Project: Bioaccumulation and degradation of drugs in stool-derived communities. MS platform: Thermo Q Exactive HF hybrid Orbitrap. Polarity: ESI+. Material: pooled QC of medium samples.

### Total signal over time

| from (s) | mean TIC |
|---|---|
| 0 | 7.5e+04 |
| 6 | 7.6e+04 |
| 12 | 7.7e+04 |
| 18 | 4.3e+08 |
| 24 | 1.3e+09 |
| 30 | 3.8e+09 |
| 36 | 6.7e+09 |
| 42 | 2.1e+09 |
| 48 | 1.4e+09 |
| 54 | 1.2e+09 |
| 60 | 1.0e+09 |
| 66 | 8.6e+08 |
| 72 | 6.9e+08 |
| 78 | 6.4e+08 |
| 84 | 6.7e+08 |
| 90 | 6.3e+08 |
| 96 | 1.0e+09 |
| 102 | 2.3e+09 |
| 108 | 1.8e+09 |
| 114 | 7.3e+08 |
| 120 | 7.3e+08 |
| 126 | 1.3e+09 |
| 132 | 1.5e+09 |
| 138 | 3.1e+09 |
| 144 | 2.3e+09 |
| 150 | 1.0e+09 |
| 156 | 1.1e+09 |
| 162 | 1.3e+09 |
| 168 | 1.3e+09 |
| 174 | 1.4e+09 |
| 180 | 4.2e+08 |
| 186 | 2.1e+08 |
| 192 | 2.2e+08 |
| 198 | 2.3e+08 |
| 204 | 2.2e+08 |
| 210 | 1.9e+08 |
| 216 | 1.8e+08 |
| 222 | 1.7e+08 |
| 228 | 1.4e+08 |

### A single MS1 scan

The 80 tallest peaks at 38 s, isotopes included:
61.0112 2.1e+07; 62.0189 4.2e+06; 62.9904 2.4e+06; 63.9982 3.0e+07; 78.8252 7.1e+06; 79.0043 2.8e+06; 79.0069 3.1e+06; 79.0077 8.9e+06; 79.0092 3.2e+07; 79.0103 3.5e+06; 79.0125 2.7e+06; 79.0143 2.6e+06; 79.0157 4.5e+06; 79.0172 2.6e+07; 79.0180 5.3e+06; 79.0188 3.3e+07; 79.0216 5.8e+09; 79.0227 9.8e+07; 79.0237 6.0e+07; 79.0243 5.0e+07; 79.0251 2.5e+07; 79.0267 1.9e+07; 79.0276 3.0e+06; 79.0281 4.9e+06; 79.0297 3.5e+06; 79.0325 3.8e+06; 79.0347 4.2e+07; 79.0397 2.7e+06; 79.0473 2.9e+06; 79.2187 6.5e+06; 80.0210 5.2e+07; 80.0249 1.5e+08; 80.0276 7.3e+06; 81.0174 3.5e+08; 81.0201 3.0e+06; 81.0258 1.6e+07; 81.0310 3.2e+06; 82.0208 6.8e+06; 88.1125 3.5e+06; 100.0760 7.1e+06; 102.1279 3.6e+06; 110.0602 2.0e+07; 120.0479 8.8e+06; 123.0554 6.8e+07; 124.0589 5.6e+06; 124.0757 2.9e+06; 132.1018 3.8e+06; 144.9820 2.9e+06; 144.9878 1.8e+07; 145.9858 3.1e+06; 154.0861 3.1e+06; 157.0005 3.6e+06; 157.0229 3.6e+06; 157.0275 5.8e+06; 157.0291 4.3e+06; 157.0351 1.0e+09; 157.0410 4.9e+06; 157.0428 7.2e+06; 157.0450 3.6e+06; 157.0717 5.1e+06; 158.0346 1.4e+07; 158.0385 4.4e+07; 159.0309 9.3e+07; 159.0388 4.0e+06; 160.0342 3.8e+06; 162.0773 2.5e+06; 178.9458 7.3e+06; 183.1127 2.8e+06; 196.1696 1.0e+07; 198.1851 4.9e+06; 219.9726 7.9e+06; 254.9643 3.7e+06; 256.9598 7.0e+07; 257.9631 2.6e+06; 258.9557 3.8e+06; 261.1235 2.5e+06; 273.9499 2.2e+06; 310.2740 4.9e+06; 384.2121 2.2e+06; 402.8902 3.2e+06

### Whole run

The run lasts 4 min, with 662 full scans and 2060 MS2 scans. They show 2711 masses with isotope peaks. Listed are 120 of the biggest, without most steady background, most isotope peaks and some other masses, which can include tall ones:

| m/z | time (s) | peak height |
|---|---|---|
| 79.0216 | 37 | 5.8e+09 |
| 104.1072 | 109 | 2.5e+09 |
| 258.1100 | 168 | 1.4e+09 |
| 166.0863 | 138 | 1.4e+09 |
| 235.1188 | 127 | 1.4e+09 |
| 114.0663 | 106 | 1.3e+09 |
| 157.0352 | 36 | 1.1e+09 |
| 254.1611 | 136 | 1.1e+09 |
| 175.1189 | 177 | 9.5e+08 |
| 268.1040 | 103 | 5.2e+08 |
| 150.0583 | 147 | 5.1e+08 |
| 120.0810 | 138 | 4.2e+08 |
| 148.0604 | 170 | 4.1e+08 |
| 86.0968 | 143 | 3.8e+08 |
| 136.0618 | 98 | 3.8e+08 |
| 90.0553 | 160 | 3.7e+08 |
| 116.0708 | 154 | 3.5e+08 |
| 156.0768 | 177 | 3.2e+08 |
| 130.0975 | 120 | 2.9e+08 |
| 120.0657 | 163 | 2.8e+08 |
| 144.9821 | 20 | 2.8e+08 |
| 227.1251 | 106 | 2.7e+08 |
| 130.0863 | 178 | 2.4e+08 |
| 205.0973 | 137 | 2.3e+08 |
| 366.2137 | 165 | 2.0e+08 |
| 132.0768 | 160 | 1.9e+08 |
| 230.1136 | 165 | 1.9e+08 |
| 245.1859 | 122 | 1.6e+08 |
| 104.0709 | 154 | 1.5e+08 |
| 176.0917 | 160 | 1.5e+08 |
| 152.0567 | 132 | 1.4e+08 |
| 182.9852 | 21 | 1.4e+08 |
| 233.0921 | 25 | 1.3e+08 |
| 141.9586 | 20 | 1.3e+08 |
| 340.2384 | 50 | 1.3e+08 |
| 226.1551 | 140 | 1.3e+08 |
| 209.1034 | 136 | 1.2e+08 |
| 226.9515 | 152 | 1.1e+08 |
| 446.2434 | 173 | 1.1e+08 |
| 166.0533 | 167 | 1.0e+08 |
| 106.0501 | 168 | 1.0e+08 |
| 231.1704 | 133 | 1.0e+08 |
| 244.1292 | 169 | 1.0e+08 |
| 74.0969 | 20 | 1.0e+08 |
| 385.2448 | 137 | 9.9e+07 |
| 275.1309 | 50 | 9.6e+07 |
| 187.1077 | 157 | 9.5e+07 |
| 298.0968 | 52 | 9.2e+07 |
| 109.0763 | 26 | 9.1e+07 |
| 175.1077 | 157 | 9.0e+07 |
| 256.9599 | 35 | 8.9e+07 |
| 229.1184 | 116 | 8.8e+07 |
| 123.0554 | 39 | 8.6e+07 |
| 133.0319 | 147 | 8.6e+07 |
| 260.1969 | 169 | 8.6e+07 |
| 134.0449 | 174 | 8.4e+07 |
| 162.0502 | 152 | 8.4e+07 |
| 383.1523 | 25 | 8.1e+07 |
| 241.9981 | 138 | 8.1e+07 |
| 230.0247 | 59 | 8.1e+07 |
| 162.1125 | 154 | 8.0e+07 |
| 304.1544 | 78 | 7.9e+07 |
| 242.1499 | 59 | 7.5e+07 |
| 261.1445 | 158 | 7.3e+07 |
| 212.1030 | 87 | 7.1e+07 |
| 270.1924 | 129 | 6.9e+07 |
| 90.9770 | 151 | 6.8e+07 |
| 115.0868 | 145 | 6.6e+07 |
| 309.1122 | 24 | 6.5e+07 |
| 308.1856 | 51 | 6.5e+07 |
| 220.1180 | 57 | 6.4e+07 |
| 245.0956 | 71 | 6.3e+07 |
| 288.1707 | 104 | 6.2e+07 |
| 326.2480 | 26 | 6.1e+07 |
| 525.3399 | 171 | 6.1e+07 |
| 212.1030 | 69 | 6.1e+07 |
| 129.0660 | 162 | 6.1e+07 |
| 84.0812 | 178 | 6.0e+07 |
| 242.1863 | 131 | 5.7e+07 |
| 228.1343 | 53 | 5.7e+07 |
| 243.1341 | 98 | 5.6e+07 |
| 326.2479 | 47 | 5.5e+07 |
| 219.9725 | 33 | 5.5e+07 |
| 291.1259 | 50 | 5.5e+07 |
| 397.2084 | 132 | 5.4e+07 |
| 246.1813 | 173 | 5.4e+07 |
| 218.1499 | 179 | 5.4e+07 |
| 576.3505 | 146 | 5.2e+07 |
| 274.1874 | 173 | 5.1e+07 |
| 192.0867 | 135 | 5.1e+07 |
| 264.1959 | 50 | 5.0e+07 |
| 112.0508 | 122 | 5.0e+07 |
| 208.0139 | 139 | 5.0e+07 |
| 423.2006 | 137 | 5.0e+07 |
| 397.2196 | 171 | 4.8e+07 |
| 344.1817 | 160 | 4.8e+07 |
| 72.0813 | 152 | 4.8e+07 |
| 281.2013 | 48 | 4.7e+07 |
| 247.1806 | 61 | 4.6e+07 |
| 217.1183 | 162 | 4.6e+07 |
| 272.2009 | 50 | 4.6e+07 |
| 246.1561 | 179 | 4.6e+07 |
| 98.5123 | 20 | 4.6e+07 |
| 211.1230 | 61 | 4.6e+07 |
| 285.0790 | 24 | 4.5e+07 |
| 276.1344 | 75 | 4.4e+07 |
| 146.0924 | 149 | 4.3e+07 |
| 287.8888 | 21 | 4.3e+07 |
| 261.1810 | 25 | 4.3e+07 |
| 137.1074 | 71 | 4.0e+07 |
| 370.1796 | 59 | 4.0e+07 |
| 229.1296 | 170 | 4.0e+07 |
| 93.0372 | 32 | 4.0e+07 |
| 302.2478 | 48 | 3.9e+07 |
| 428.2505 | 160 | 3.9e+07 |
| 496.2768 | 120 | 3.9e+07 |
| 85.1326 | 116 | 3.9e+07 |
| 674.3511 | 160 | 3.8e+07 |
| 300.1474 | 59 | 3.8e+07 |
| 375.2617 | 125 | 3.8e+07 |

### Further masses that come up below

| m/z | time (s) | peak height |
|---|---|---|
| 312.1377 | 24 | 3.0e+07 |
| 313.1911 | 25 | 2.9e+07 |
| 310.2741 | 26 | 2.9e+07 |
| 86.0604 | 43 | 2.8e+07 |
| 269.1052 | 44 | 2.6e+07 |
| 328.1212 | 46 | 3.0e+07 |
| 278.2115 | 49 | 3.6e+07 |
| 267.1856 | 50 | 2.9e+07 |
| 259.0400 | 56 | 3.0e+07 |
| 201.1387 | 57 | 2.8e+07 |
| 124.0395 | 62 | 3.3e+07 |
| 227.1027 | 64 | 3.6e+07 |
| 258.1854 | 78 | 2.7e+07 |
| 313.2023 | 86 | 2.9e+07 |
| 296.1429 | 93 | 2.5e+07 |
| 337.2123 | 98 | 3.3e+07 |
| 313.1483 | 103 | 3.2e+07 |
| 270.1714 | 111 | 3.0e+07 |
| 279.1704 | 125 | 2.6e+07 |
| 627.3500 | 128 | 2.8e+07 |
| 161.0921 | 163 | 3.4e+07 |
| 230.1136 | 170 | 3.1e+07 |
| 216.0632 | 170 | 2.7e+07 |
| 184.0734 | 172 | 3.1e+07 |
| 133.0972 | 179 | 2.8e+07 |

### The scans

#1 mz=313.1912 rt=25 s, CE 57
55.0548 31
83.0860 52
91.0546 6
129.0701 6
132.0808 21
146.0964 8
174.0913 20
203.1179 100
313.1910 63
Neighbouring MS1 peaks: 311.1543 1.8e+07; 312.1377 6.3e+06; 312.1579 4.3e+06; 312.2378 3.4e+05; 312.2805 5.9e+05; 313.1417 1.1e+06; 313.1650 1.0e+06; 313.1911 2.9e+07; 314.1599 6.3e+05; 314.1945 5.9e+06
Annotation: Peaks explained: 203.1179 C12H15N2O+, 174.0913 C11H12NO+, 146.0964 C10H12N+, 132.0808 C9H10N+, 83.0860 C6H11+, 55.0548 C4H7+. C19H24N2O2, seen as [M+H]+. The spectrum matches praziquantel, O=C(C1CCCCC1)N1CC(=O)N2CCc3ccccc3C2C1 (MSI level 2). Class: Organoheterocyclic compounds / Tetrahydroisoquinolines.

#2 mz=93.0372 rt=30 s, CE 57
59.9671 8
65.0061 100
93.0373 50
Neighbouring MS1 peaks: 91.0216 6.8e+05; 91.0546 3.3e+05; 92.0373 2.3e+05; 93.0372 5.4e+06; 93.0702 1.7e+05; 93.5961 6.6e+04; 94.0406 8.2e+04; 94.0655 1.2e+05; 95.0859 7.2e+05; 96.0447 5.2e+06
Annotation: Neutral losses: C2H4 to 65.0061. [M+H]+ of C3H8OS; best candidate, uncertain: 1-methylsulfinylethane, CCS(C)=O.
Chance of each structure for C3H8OS [M+H]+:
- 1-methylsulfinylethane, CCS(C)=O (0.51)
- none of these (0.49)

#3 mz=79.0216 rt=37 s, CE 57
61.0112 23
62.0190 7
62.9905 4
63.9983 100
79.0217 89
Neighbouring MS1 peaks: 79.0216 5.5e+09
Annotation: Neutral losses: H2O to 61.0112. Fragment formulas: 62.9905 CH3OS+, 61.0112 C2H5S+. Dimethyl sulfoxide, C[S+](C)[O-]; C2H6OS, [M+H]+. No standard was run.
Chance of each structure for C2H6OS [M+H]+:
- Dimethyl sulfoxide, C[S+](C)[O-] (0.90)
- none of these (0.10)

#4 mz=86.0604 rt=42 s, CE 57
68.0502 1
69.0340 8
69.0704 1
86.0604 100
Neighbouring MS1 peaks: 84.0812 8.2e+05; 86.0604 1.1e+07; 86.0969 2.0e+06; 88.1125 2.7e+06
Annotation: Neutral losses: NH3 to 69.0340, H2O to 68.0502. Assigned ions: 69.0340 C4H5O+, 68.0502 C4H6N+. Tentatively 2-Pyrrolidinone, OC1=NCCC1 or a related isomer (C4H7NO, [M+H]+).
Chance of each structure:
- 2-Pyrrolidinone, OC1=NCCC1 as [M+H]+ (0.22)
- gamma-Aminobutyric acid, NCCCC(=O)O as [M+H-H2O]+ (0.05)
- none of these (0.73)

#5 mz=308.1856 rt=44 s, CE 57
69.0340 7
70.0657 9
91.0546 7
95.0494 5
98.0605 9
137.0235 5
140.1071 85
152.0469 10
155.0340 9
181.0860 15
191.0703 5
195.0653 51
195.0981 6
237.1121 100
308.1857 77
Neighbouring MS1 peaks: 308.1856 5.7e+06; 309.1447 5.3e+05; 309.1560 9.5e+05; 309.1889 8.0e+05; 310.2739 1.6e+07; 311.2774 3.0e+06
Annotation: Peaks explained: 237.1121 C13H17O4+, 195.0653 C10H11O4+, 181.0860 C10H13O3+, 140.1071 C8H14NO+. C17H25NO4, seen as [M+H]+. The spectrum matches Buflomedil, COc1cc(OC)c(C(=O)CCCN2CCCC2)c(OC)c1 (MSI level 2).

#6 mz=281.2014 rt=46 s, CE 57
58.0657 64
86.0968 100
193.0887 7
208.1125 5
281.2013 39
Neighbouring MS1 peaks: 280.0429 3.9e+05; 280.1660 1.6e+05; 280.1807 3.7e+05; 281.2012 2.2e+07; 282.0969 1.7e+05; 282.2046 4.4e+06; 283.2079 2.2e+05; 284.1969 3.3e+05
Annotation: Fragment formulas: 208.1125 C15H14N+, 86.0968 C5H12N+, 58.0657 C3H8N+. imipramine, C19H24N2, [M+H]+, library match (level 2). SMILES c1ccc2c(c1)N(CCCN(C)C)c1ccccc1CC2. Class: Organoheterocyclic compounds / Benzazepines.

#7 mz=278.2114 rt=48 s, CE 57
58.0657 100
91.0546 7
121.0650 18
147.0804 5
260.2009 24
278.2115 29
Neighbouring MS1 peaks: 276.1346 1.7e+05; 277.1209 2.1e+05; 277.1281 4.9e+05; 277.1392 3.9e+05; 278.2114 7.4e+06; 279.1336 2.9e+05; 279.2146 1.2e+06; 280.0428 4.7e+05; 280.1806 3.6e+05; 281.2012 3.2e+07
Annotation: Losses: H2O (water) to 260.2009. Characteristic ions: 58.0657 dimethyliminium. Putatively Venlafaxine (C17H27NO2, [M+H]+): COc1ccc(C(CN(C)C)C2(O)CCCCC2)cc1 The spectrum does not separate it from Zenidolol (Cc1ccc(OCC(O)C(C)NC(C)C)c2c1CCC2).

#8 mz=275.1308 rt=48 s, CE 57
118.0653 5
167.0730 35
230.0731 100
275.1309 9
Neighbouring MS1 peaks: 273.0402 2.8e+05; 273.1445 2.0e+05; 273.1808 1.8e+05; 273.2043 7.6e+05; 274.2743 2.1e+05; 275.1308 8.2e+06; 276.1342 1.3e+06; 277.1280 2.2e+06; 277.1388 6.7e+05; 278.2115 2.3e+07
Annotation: Neutral losses: C2H7N (dimethylamine or ethylamine) to 230.0731. [M+H]+ of chlorpheniramine (C16H19ClN2); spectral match. CN(C)CCC(c1ccc(Cl)cc1)c1ccccn1. (Organoheterocyclic compounds > Pyridines and derivatives)

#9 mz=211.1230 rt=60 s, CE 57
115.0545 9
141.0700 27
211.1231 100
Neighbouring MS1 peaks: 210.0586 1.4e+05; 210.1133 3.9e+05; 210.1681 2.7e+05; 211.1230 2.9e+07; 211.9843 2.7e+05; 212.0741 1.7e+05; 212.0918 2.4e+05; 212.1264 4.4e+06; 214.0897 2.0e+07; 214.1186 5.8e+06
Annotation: Assigned ions: 141.0700 C11H9+, 115.0545 C9H7+. naphazoline, c1ccc2c(CC3=NCCN3)cccc2c1; C14H14N2, [M+H]+. No standard was run.
Chance of each structure for C14H14N2 [M+H]+:
- naphazoline, c1ccc2c(CC3=NCCN3)cccc2c1 (0.94)
- 2-(naphthalen-2-ylmethyl)-4,5-dihydro-1H-imidazole, c1ccc2cc(CC3=NCCN3)ccc2c1 (0.04)
- none of these (0.02)

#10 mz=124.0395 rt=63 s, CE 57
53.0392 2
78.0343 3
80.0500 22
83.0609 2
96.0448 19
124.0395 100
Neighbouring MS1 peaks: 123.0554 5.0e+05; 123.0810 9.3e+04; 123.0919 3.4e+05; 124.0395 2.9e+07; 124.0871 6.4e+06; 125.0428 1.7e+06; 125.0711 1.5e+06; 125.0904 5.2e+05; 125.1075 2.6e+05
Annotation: Assigned ions: 96.0448 C5H6NO+, 80.0500 C5H6N+, 78.0343 C5H4N+, 53.0392 C4H5+. C6H5NO2, seen as [M+H]+. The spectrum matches nicotinic acid, O=C(O)c1cccnc1 (MSI level 2). Could also be Isonicotinic acid (O=C(O)c1ccncc1).

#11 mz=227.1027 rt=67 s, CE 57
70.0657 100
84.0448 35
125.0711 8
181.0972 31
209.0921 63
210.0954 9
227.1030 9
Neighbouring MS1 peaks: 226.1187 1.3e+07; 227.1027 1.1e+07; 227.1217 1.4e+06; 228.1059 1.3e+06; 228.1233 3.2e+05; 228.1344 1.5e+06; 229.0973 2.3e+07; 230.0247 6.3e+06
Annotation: Neutral losses: H2O to 209.0921, CH2O2 to 181.0972. Peaks explained: 209.0921 C10H13N2O3+, 70.0657 C4H8N+. Tentatively Cyclo(Pro-Glu), O=C(O)CCC1NC(=O)C2CCCN2C1=O or a related isomer (C10H14N2O4, [M+H]+). Class: Carboxylic acids and derivatives.

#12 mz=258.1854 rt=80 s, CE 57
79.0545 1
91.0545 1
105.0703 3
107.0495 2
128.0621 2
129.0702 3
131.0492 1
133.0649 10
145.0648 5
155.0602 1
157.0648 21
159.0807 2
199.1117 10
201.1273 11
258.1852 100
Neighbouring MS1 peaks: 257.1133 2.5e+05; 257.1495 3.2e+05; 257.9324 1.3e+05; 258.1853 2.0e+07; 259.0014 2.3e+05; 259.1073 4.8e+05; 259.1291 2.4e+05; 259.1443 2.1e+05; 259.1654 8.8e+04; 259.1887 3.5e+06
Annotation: Assigned ions: 201.1273 C14H17O+, 157.0648 C11H9O+, 133.0649 C9H9O+. [M+H]+, C17H23NO, CN1CCC23CCCCC2C1Cc1ccc(O)cc13, Dextrorphan [level 2]

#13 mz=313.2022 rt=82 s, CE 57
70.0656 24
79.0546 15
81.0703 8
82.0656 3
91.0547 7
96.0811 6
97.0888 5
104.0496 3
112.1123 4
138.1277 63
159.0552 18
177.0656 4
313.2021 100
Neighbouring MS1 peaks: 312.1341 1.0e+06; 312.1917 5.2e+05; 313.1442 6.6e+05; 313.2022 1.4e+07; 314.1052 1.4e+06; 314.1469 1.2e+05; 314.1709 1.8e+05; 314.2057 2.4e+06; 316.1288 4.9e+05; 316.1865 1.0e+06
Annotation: Peaks explained: 159.0552 C9H7N2O+, 138.1277 C9H16N+, 91.0547 C7H7+, 81.0703 C6H9+, 79.0546 C6H7+, 70.0656 C4H8N+. Level 2: Granisetron | C18H24N4O | [M+H]+ | CN1C2CCCC1CC(NC(=O)c1nn(C)c3ccccc13)C2. Compound class: Organoheterocyclic compounds > Benzopyrazoles.

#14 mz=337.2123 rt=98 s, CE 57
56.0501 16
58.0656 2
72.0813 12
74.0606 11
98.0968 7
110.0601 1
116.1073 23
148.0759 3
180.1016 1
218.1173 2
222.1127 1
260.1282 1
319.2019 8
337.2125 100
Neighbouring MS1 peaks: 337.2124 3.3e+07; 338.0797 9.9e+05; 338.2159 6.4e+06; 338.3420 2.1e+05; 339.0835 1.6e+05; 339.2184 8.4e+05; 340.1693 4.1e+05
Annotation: Assigned ions: 116.1073 C6H14NO+, 56.0501 C3H6N+. Neutral formula C18H28N2O4 ([M+H]+); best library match Acebutolol, SMILES CC(C)NCC(O)COc1ccc(NC(=O)CCC)cc1C(C)=O.

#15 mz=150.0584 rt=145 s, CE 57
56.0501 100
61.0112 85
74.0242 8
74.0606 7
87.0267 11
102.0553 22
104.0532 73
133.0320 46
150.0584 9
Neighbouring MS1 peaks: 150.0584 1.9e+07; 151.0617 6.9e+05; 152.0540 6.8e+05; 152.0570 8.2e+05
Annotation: Assigned ions: 133.0320 C5H9O2S+, 104.0532 C4H10NS+, 102.0553 C4H8NO2+, 87.0267 C4H7S+, 61.0112 C2H5S+, 56.0501 C3H6N+. [M+H]+, C5H11NO2S, CSCCC(N)C(=O)O, Methionine [level 2]. Class: Organic acids and derivatives / Carboxylic acids and derivatives.

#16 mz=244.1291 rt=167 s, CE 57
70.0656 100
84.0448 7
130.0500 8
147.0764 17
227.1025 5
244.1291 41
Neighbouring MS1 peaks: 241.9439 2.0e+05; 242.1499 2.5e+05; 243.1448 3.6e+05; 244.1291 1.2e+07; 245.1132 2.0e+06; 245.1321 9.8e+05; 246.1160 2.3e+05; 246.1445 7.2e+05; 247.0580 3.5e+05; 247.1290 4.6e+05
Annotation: Fragment formulas: 227.1025 C10H15N2O4+, 147.0764 C5H11N2O3+, 130.0500 C5H8NO3+, 84.0448 C4H6NO+, 70.0656 C4H8N+. [M+H]+ of C10H17N3O4; probably Pro-Gln, NC(=O)CCC(NC(=O)C1CCCN1)C(=O)O or a near isomer.

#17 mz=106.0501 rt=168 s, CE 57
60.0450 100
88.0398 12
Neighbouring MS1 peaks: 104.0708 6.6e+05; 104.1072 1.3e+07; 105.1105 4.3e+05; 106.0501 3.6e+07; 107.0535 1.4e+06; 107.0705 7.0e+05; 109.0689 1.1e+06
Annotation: Assigned ions: 88.0398 C3H6NO2+, 60.0450 C2H6NO+. SERINE, NC(CO)C(=O)O; C3H7NO3, [M+H]+. No standard was run. Class: Carboxylic acids and derivatives.
Chance of each structure for C3H7NO3 [M+H]+:
- SERINE, NC(CO)C(=O)O (0.92)
- none of these (0.08)

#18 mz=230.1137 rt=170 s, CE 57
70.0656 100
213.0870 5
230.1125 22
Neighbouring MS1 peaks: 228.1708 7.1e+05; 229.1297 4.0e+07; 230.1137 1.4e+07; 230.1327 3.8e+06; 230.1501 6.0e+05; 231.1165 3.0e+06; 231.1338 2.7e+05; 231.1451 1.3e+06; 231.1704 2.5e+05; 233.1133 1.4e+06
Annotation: Fragments: 213.0870 C9H13N2O4+, 70.0656 C4H8N+. Tentatively prolylasparagine, NC(=O)CC(NC(=O)C1CCCN1)C(=O)O or a related isomer (C9H15N3O4, [M+H]+). Class: Peptidomimetics.

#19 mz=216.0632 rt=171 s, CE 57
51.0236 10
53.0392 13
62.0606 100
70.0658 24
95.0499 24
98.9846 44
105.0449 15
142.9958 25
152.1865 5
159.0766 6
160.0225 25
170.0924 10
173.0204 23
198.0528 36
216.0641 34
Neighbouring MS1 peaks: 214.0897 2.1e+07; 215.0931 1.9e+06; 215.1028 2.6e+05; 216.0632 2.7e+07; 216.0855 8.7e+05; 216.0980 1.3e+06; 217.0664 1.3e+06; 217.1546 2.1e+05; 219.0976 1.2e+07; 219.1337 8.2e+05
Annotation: Neutral losses: H2O to 198.0528. Fragments: 98.9846 H4O4P+, 62.0606 C2H8NO+. [M+H]+ of C5H14NO6P, probably glycerol-3-phosphoethanolamine, NCCOP(=O)(O)OCC(O)CO.
Chance of each structure for C5H14NO6P [M+H]+:
- glycerol-3-phosphoethanolamine, NCCOP(=O)(O)OCC(O)CO (0.87)
- none of these (0.13)

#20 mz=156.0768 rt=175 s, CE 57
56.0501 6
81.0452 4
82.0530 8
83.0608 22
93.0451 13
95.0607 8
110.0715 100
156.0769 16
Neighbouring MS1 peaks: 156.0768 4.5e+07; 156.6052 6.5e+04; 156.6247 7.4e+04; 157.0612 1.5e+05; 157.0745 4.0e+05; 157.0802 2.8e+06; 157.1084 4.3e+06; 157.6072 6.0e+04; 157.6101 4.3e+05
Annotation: Neutral losses: CH2O2 (formic acid (or H2O + CO)) to 110.0715. Diagnostic: 110.0715 histidine immonium. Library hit: histidine; C6H9N3O2; [M+H]+; c1ncc(CC(N)C(=O)O)[nH]1. (Organic acids and derivatives / Carboxylic acids and derivatives)

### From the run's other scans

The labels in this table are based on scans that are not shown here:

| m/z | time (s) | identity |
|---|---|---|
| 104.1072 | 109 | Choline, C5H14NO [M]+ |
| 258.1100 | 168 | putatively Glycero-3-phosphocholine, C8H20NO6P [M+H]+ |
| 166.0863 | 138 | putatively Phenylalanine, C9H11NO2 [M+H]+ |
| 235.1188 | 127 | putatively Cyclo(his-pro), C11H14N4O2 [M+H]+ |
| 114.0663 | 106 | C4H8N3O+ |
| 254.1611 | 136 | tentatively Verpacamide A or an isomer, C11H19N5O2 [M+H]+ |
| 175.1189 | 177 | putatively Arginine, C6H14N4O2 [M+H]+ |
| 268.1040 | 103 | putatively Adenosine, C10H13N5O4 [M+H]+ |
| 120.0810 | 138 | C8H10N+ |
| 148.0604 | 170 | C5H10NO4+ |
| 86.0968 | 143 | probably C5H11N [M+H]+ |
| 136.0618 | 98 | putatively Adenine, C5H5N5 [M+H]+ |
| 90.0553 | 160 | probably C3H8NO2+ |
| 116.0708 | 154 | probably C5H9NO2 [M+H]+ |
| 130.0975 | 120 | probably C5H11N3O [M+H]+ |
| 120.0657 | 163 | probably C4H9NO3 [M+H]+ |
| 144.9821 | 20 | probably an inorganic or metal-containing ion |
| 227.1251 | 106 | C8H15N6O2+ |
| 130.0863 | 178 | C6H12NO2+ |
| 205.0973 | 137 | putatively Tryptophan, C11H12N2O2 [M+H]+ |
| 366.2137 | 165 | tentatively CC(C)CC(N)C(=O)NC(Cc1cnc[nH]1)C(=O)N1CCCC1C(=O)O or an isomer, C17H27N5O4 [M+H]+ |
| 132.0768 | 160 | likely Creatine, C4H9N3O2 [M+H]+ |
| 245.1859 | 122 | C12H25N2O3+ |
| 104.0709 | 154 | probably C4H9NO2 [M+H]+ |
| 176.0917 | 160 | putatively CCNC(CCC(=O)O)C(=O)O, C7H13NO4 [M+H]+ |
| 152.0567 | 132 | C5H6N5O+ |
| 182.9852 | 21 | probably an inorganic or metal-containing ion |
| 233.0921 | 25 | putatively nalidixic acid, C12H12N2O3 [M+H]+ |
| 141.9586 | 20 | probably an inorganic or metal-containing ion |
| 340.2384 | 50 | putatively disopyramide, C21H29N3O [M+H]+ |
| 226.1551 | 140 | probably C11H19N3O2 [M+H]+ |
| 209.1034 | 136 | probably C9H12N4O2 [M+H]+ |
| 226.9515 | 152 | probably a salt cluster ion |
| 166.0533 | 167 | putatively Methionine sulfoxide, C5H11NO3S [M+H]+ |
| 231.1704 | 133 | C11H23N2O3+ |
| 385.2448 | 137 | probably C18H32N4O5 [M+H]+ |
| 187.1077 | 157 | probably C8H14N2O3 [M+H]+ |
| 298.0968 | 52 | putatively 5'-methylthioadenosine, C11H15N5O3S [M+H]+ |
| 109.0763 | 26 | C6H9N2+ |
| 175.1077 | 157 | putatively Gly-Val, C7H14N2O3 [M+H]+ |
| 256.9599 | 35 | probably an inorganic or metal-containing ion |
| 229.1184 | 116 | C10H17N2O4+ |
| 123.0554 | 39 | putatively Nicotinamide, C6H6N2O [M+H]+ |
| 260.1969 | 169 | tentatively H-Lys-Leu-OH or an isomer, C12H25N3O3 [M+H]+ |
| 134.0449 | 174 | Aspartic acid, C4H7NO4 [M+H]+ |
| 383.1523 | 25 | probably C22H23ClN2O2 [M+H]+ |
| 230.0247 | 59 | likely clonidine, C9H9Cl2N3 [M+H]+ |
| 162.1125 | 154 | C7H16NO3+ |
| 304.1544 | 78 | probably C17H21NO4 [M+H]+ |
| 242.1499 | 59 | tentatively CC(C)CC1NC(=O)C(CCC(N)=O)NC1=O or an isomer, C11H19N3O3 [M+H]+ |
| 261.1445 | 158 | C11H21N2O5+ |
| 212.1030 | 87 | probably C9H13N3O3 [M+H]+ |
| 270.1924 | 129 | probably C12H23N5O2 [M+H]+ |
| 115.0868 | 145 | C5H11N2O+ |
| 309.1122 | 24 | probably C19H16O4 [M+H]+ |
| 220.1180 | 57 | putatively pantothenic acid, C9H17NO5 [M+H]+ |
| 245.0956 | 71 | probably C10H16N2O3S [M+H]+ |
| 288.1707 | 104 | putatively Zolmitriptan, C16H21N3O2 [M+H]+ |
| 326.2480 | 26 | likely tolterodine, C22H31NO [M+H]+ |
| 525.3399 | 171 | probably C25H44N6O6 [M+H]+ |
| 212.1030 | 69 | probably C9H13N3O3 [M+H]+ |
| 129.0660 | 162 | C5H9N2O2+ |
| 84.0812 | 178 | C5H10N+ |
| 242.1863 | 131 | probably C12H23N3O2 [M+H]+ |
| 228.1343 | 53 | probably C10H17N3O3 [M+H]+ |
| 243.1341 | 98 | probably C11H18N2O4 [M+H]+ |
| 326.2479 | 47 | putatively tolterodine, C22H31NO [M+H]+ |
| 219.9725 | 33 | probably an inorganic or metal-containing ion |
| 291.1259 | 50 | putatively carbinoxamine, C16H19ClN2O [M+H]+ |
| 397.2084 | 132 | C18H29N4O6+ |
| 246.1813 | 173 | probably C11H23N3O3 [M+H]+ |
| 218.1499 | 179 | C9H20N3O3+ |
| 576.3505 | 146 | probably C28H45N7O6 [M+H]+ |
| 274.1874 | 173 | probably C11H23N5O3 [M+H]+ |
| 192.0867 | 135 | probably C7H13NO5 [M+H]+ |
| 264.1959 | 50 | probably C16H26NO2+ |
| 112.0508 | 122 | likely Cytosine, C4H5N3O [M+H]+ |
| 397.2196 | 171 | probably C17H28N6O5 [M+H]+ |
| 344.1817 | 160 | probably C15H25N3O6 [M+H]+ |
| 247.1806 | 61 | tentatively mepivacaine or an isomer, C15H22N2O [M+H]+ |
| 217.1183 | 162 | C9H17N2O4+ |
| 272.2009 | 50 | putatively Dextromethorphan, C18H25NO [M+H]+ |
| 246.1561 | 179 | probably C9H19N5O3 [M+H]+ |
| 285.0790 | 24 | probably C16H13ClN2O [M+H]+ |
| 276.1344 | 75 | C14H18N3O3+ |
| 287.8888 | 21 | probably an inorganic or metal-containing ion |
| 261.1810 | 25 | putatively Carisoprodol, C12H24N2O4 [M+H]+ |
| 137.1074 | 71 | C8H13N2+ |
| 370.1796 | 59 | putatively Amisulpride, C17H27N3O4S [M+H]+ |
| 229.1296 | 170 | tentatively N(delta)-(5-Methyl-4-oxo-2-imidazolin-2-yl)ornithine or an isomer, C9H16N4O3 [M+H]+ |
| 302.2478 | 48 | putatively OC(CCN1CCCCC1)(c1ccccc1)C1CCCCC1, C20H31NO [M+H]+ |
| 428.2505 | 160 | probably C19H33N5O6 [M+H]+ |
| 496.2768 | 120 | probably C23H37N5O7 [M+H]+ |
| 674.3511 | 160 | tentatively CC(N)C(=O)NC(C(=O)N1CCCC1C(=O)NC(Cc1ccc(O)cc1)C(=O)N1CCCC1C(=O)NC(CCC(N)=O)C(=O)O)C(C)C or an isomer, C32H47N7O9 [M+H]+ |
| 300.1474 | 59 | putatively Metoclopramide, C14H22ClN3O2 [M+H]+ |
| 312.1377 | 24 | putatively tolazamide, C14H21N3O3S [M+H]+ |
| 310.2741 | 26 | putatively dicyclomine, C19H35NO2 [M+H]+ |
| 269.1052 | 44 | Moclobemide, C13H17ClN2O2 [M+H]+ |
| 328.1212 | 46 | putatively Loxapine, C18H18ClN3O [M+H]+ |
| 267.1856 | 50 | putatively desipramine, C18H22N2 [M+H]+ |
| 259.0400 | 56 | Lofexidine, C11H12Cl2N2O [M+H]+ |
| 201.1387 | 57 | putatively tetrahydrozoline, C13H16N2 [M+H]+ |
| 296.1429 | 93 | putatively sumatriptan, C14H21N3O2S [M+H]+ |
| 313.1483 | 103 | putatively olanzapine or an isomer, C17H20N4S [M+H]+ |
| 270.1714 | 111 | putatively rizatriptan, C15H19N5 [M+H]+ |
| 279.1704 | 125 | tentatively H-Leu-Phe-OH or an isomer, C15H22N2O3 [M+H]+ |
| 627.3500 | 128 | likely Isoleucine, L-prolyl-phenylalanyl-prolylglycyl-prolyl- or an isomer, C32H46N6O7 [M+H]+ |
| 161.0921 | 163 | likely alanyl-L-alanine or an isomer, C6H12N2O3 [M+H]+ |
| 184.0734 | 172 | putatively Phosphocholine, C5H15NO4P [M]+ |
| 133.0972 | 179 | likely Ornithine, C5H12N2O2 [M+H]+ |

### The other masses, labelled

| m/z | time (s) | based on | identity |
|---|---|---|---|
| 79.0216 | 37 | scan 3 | Dimethyl sulfoxide, C2H6OS [M+H]+, usually a lab contaminant |
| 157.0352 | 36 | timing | probably [2M+H]+ of the molecule that gives 79.0216 (Dimethyl sulfoxide), usually a lab contaminant |
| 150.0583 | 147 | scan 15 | putatively Methionine, C5H11NO2S [M+H]+ |
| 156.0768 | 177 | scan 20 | putatively histidine, C6H9N3O2 [M+H]+ |
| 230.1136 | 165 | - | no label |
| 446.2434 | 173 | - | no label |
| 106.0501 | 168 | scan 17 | SERINE, C3H7NO3 [M+H]+ |
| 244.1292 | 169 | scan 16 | likely Pro-Gln or an isomer, C10H17N3O4 [M+H]+ |
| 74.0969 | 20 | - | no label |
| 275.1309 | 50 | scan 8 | putatively chlorpheniramine, C16H19ClN2 [M+H]+ |
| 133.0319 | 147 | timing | probably [M+H-NH3]+ of the molecule that gives 150.0583 (putatively Methionine) |
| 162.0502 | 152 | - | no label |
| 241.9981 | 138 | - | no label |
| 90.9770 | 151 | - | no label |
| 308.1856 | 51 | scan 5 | putatively Buflomedil, C17H25NO4 [M+H]+ |
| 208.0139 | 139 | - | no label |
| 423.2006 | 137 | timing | probably [M+K]+ of the molecule that gives 385.2448 (C18H32N4O5) |
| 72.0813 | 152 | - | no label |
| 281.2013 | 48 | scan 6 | putatively imipramine, C19H24N2 [M+H]+ |
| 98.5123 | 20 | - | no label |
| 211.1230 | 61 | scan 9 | naphazoline, C14H14N2 [M+H]+ |
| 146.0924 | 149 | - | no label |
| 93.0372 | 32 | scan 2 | tentatively 1-methylsulfinylethane, C3H8OS [M+H]+ |
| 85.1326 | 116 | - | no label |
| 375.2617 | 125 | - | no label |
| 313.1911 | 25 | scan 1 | putatively praziquantel, C19H24N2O2 [M+H]+ |
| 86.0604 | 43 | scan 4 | tentatively 2-Pyrrolidinone or an isomer, C4H7NO [M+H]+ |
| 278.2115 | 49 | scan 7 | putatively Venlafaxine or an isomer, C17H27NO2 [M+H]+ |
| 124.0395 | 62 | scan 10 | putatively nicotinic acid or an isomer, C6H5NO2 [M+H]+ |
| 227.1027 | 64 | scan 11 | tentatively Cyclo(Pro-Glu) or an isomer, C10H14N2O4 [M+H]+ |
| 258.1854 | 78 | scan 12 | putatively Dextrorphan, C17H23NO [M+H]+ |
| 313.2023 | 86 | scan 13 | putatively Granisetron, C18H24N4O [M+H]+ |
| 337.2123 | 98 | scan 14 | putatively Acebutolol, C18H28N2O4 [M+H]+ |
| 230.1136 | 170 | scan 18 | tentatively prolylasparagine or an isomer, C9H15N3O4 [M+H]+ |
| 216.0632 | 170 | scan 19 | likely glycerol-3-phosphoethanolamine, C5H14NO6P [M+H]+ |

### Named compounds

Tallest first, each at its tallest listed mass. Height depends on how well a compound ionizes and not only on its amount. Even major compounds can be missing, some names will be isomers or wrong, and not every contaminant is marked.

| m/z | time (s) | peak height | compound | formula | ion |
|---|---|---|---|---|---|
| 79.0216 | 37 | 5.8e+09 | Dimethyl sulfoxide, usually a lab contaminant | C2H6OS | [M+H]+ |
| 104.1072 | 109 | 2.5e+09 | Choline | C5H14NO | [M]+ |
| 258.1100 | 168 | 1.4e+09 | putatively Glycero-3-phosphocholine | C8H20NO6P | [M+H]+ |
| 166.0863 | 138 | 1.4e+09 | putatively Phenylalanine | C9H11NO2 | [M+H]+ |
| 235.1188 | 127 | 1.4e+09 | putatively Cyclo(his-pro) | C11H14N4O2 | [M+H]+ |
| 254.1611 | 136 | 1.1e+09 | tentatively Verpacamide A or an isomer | C11H19N5O2 | [M+H]+ |
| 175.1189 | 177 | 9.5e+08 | putatively Arginine | C6H14N4O2 | [M+H]+ |
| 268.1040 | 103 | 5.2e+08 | putatively Adenosine | C10H13N5O4 | [M+H]+ |
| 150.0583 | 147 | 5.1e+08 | putatively Methionine | C5H11NO2S | [M+H]+ |
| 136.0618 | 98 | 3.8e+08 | putatively Adenine | C5H5N5 | [M+H]+ |
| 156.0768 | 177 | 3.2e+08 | putatively histidine | C6H9N3O2 | [M+H]+ |
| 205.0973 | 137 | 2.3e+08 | putatively Tryptophan | C11H12N2O2 | [M+H]+ |
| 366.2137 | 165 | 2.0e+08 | tentatively CC(C)CC(N)C(=O)NC(Cc1cnc[nH]1)C(=O)N1CCCC1C(=O)O or an isomer | C17H27N5O4 | [M+H]+ |
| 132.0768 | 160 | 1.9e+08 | likely Creatine | C4H9N3O2 | [M+H]+ |
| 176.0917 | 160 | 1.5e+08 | putatively CCNC(CCC(=O)O)C(=O)O | C7H13NO4 | [M+H]+ |
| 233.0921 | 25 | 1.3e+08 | putatively nalidixic acid | C12H12N2O3 | [M+H]+ |
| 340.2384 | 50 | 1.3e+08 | putatively disopyramide | C21H29N3O | [M+H]+ |
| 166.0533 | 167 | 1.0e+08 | putatively Methionine sulfoxide | C5H11NO3S | [M+H]+ |
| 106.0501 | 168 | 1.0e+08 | SERINE | C3H7NO3 | [M+H]+ |
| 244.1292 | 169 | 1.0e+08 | likely Pro-Gln or an isomer | C10H17N3O4 | [M+H]+ |
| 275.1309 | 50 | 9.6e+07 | putatively chlorpheniramine | C16H19ClN2 | [M+H]+ |
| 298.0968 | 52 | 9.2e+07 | putatively 5'-methylthioadenosine | C11H15N5O3S | [M+H]+ |
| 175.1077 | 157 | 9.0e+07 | putatively Gly-Val | C7H14N2O3 | [M+H]+ |
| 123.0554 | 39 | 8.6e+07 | putatively Nicotinamide | C6H6N2O | [M+H]+ |
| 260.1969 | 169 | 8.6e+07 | tentatively H-Lys-Leu-OH or an isomer | C12H25N3O3 | [M+H]+ |
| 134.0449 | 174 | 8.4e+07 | Aspartic acid | C4H7NO4 | [M+H]+ |
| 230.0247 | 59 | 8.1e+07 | likely clonidine | C9H9Cl2N3 | [M+H]+ |
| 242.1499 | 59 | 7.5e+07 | tentatively CC(C)CC1NC(=O)C(CCC(N)=O)NC1=O or an isomer | C11H19N3O3 | [M+H]+ |
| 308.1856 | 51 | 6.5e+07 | putatively Buflomedil | C17H25NO4 | [M+H]+ |
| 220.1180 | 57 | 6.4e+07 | putatively pantothenic acid | C9H17NO5 | [M+H]+ |
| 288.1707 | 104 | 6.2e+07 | putatively Zolmitriptan | C16H21N3O2 | [M+H]+ |
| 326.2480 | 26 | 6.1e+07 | likely tolterodine | C22H31NO | [M+H]+ |
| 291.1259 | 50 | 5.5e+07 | putatively carbinoxamine | C16H19ClN2O | [M+H]+ |
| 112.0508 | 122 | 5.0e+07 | likely Cytosine | C4H5N3O | [M+H]+ |
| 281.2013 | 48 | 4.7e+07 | putatively imipramine | C19H24N2 | [M+H]+ |
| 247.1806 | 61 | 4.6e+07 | tentatively mepivacaine or an isomer | C15H22N2O | [M+H]+ |
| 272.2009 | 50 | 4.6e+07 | putatively Dextromethorphan | C18H25NO | [M+H]+ |
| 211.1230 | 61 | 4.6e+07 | naphazoline | C14H14N2 | [M+H]+ |
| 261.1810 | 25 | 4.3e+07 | putatively Carisoprodol | C12H24N2O4 | [M+H]+ |
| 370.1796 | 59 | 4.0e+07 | putatively Amisulpride | C17H27N3O4S | [M+H]+ |
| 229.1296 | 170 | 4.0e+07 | tentatively N(delta)-(5-Methyl-4-oxo-2-imidazolin-2-yl)ornithine or an isomer | C9H16N4O3 | [M+H]+ |
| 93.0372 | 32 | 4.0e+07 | tentatively 1-methylsulfinylethane | C3H8OS | [M+H]+ |
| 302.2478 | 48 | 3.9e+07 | putatively OC(CCN1CCCCC1)(c1ccccc1)C1CCCCC1 | C20H31NO | [M+H]+ |
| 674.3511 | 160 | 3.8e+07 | tentatively CC(N)C(=O)NC(C(=O)N1CCCC1C(=O)NC(Cc1ccc(O)cc1)C(=O)N1CCCC1C(=O)NC(CCC(N)=O)C(=O)O)C(C)C or an isomer | C32H47N7O9 | [M+H]+ |
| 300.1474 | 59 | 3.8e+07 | putatively Metoclopramide | C14H22ClN3O2 | [M+H]+ |
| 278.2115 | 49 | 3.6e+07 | putatively Venlafaxine or an isomer | C17H27NO2 | [M+H]+ |
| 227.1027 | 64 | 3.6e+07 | tentatively Cyclo(Pro-Glu) or an isomer | C10H14N2O4 | [M+H]+ |
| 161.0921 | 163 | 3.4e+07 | likely alanyl-L-alanine or an isomer | C6H12N2O3 | [M+H]+ |
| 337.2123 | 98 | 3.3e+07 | putatively Acebutolol | C18H28N2O4 | [M+H]+ |
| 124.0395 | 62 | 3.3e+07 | putatively nicotinic acid or an isomer | C6H5NO2 | [M+H]+ |
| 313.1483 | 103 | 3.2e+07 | putatively olanzapine or an isomer | C17H20N4S | [M+H]+ |
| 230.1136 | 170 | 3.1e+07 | tentatively prolylasparagine or an isomer | C9H15N3O4 | [M+H]+ |
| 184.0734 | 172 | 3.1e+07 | putatively Phosphocholine | C5H15NO4P | [M]+ |
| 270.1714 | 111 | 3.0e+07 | putatively rizatriptan | C15H19N5 | [M+H]+ |
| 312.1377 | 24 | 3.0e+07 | putatively tolazamide | C14H21N3O3S | [M+H]+ |
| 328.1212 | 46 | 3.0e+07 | putatively Loxapine | C18H18ClN3O | [M+H]+ |
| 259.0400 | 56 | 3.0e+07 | Lofexidine | C11H12Cl2N2O | [M+H]+ |
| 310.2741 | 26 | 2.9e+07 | putatively dicyclomine | C19H35NO2 | [M+H]+ |
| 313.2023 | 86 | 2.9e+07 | putatively Granisetron | C18H24N4O | [M+H]+ |
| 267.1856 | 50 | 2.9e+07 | putatively desipramine | C18H22N2 | [M+H]+ |
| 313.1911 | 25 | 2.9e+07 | putatively praziquantel | C19H24N2O2 | [M+H]+ |
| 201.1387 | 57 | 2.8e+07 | putatively tetrahydrozoline | C13H16N2 | [M+H]+ |
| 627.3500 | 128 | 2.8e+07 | likely Isoleucine, L-prolyl-phenylalanyl-prolylglycyl-prolyl- or an isomer | C32H46N6O7 | [M+H]+ |
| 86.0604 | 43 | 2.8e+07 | tentatively 2-Pyrrolidinone or an isomer | C4H7NO | [M+H]+ |
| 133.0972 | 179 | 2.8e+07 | likely Ornithine | C5H12N2O2 | [M+H]+ |
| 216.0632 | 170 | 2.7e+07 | likely glycerol-3-phosphoethanolamine | C5H14NO6P | [M+H]+ |
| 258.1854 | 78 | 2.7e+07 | putatively Dextrorphan | C17H23NO | [M+H]+ |
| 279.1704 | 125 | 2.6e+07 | tentatively H-Leu-Phe-OH or an isomer | C15H22N2O3 | [M+H]+ |
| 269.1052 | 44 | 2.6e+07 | Moclobemide | C13H17ClN2O2 | [M+H]+ |
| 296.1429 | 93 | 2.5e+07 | putatively sumatriptan | C14H21N3O2S | [M+H]+ |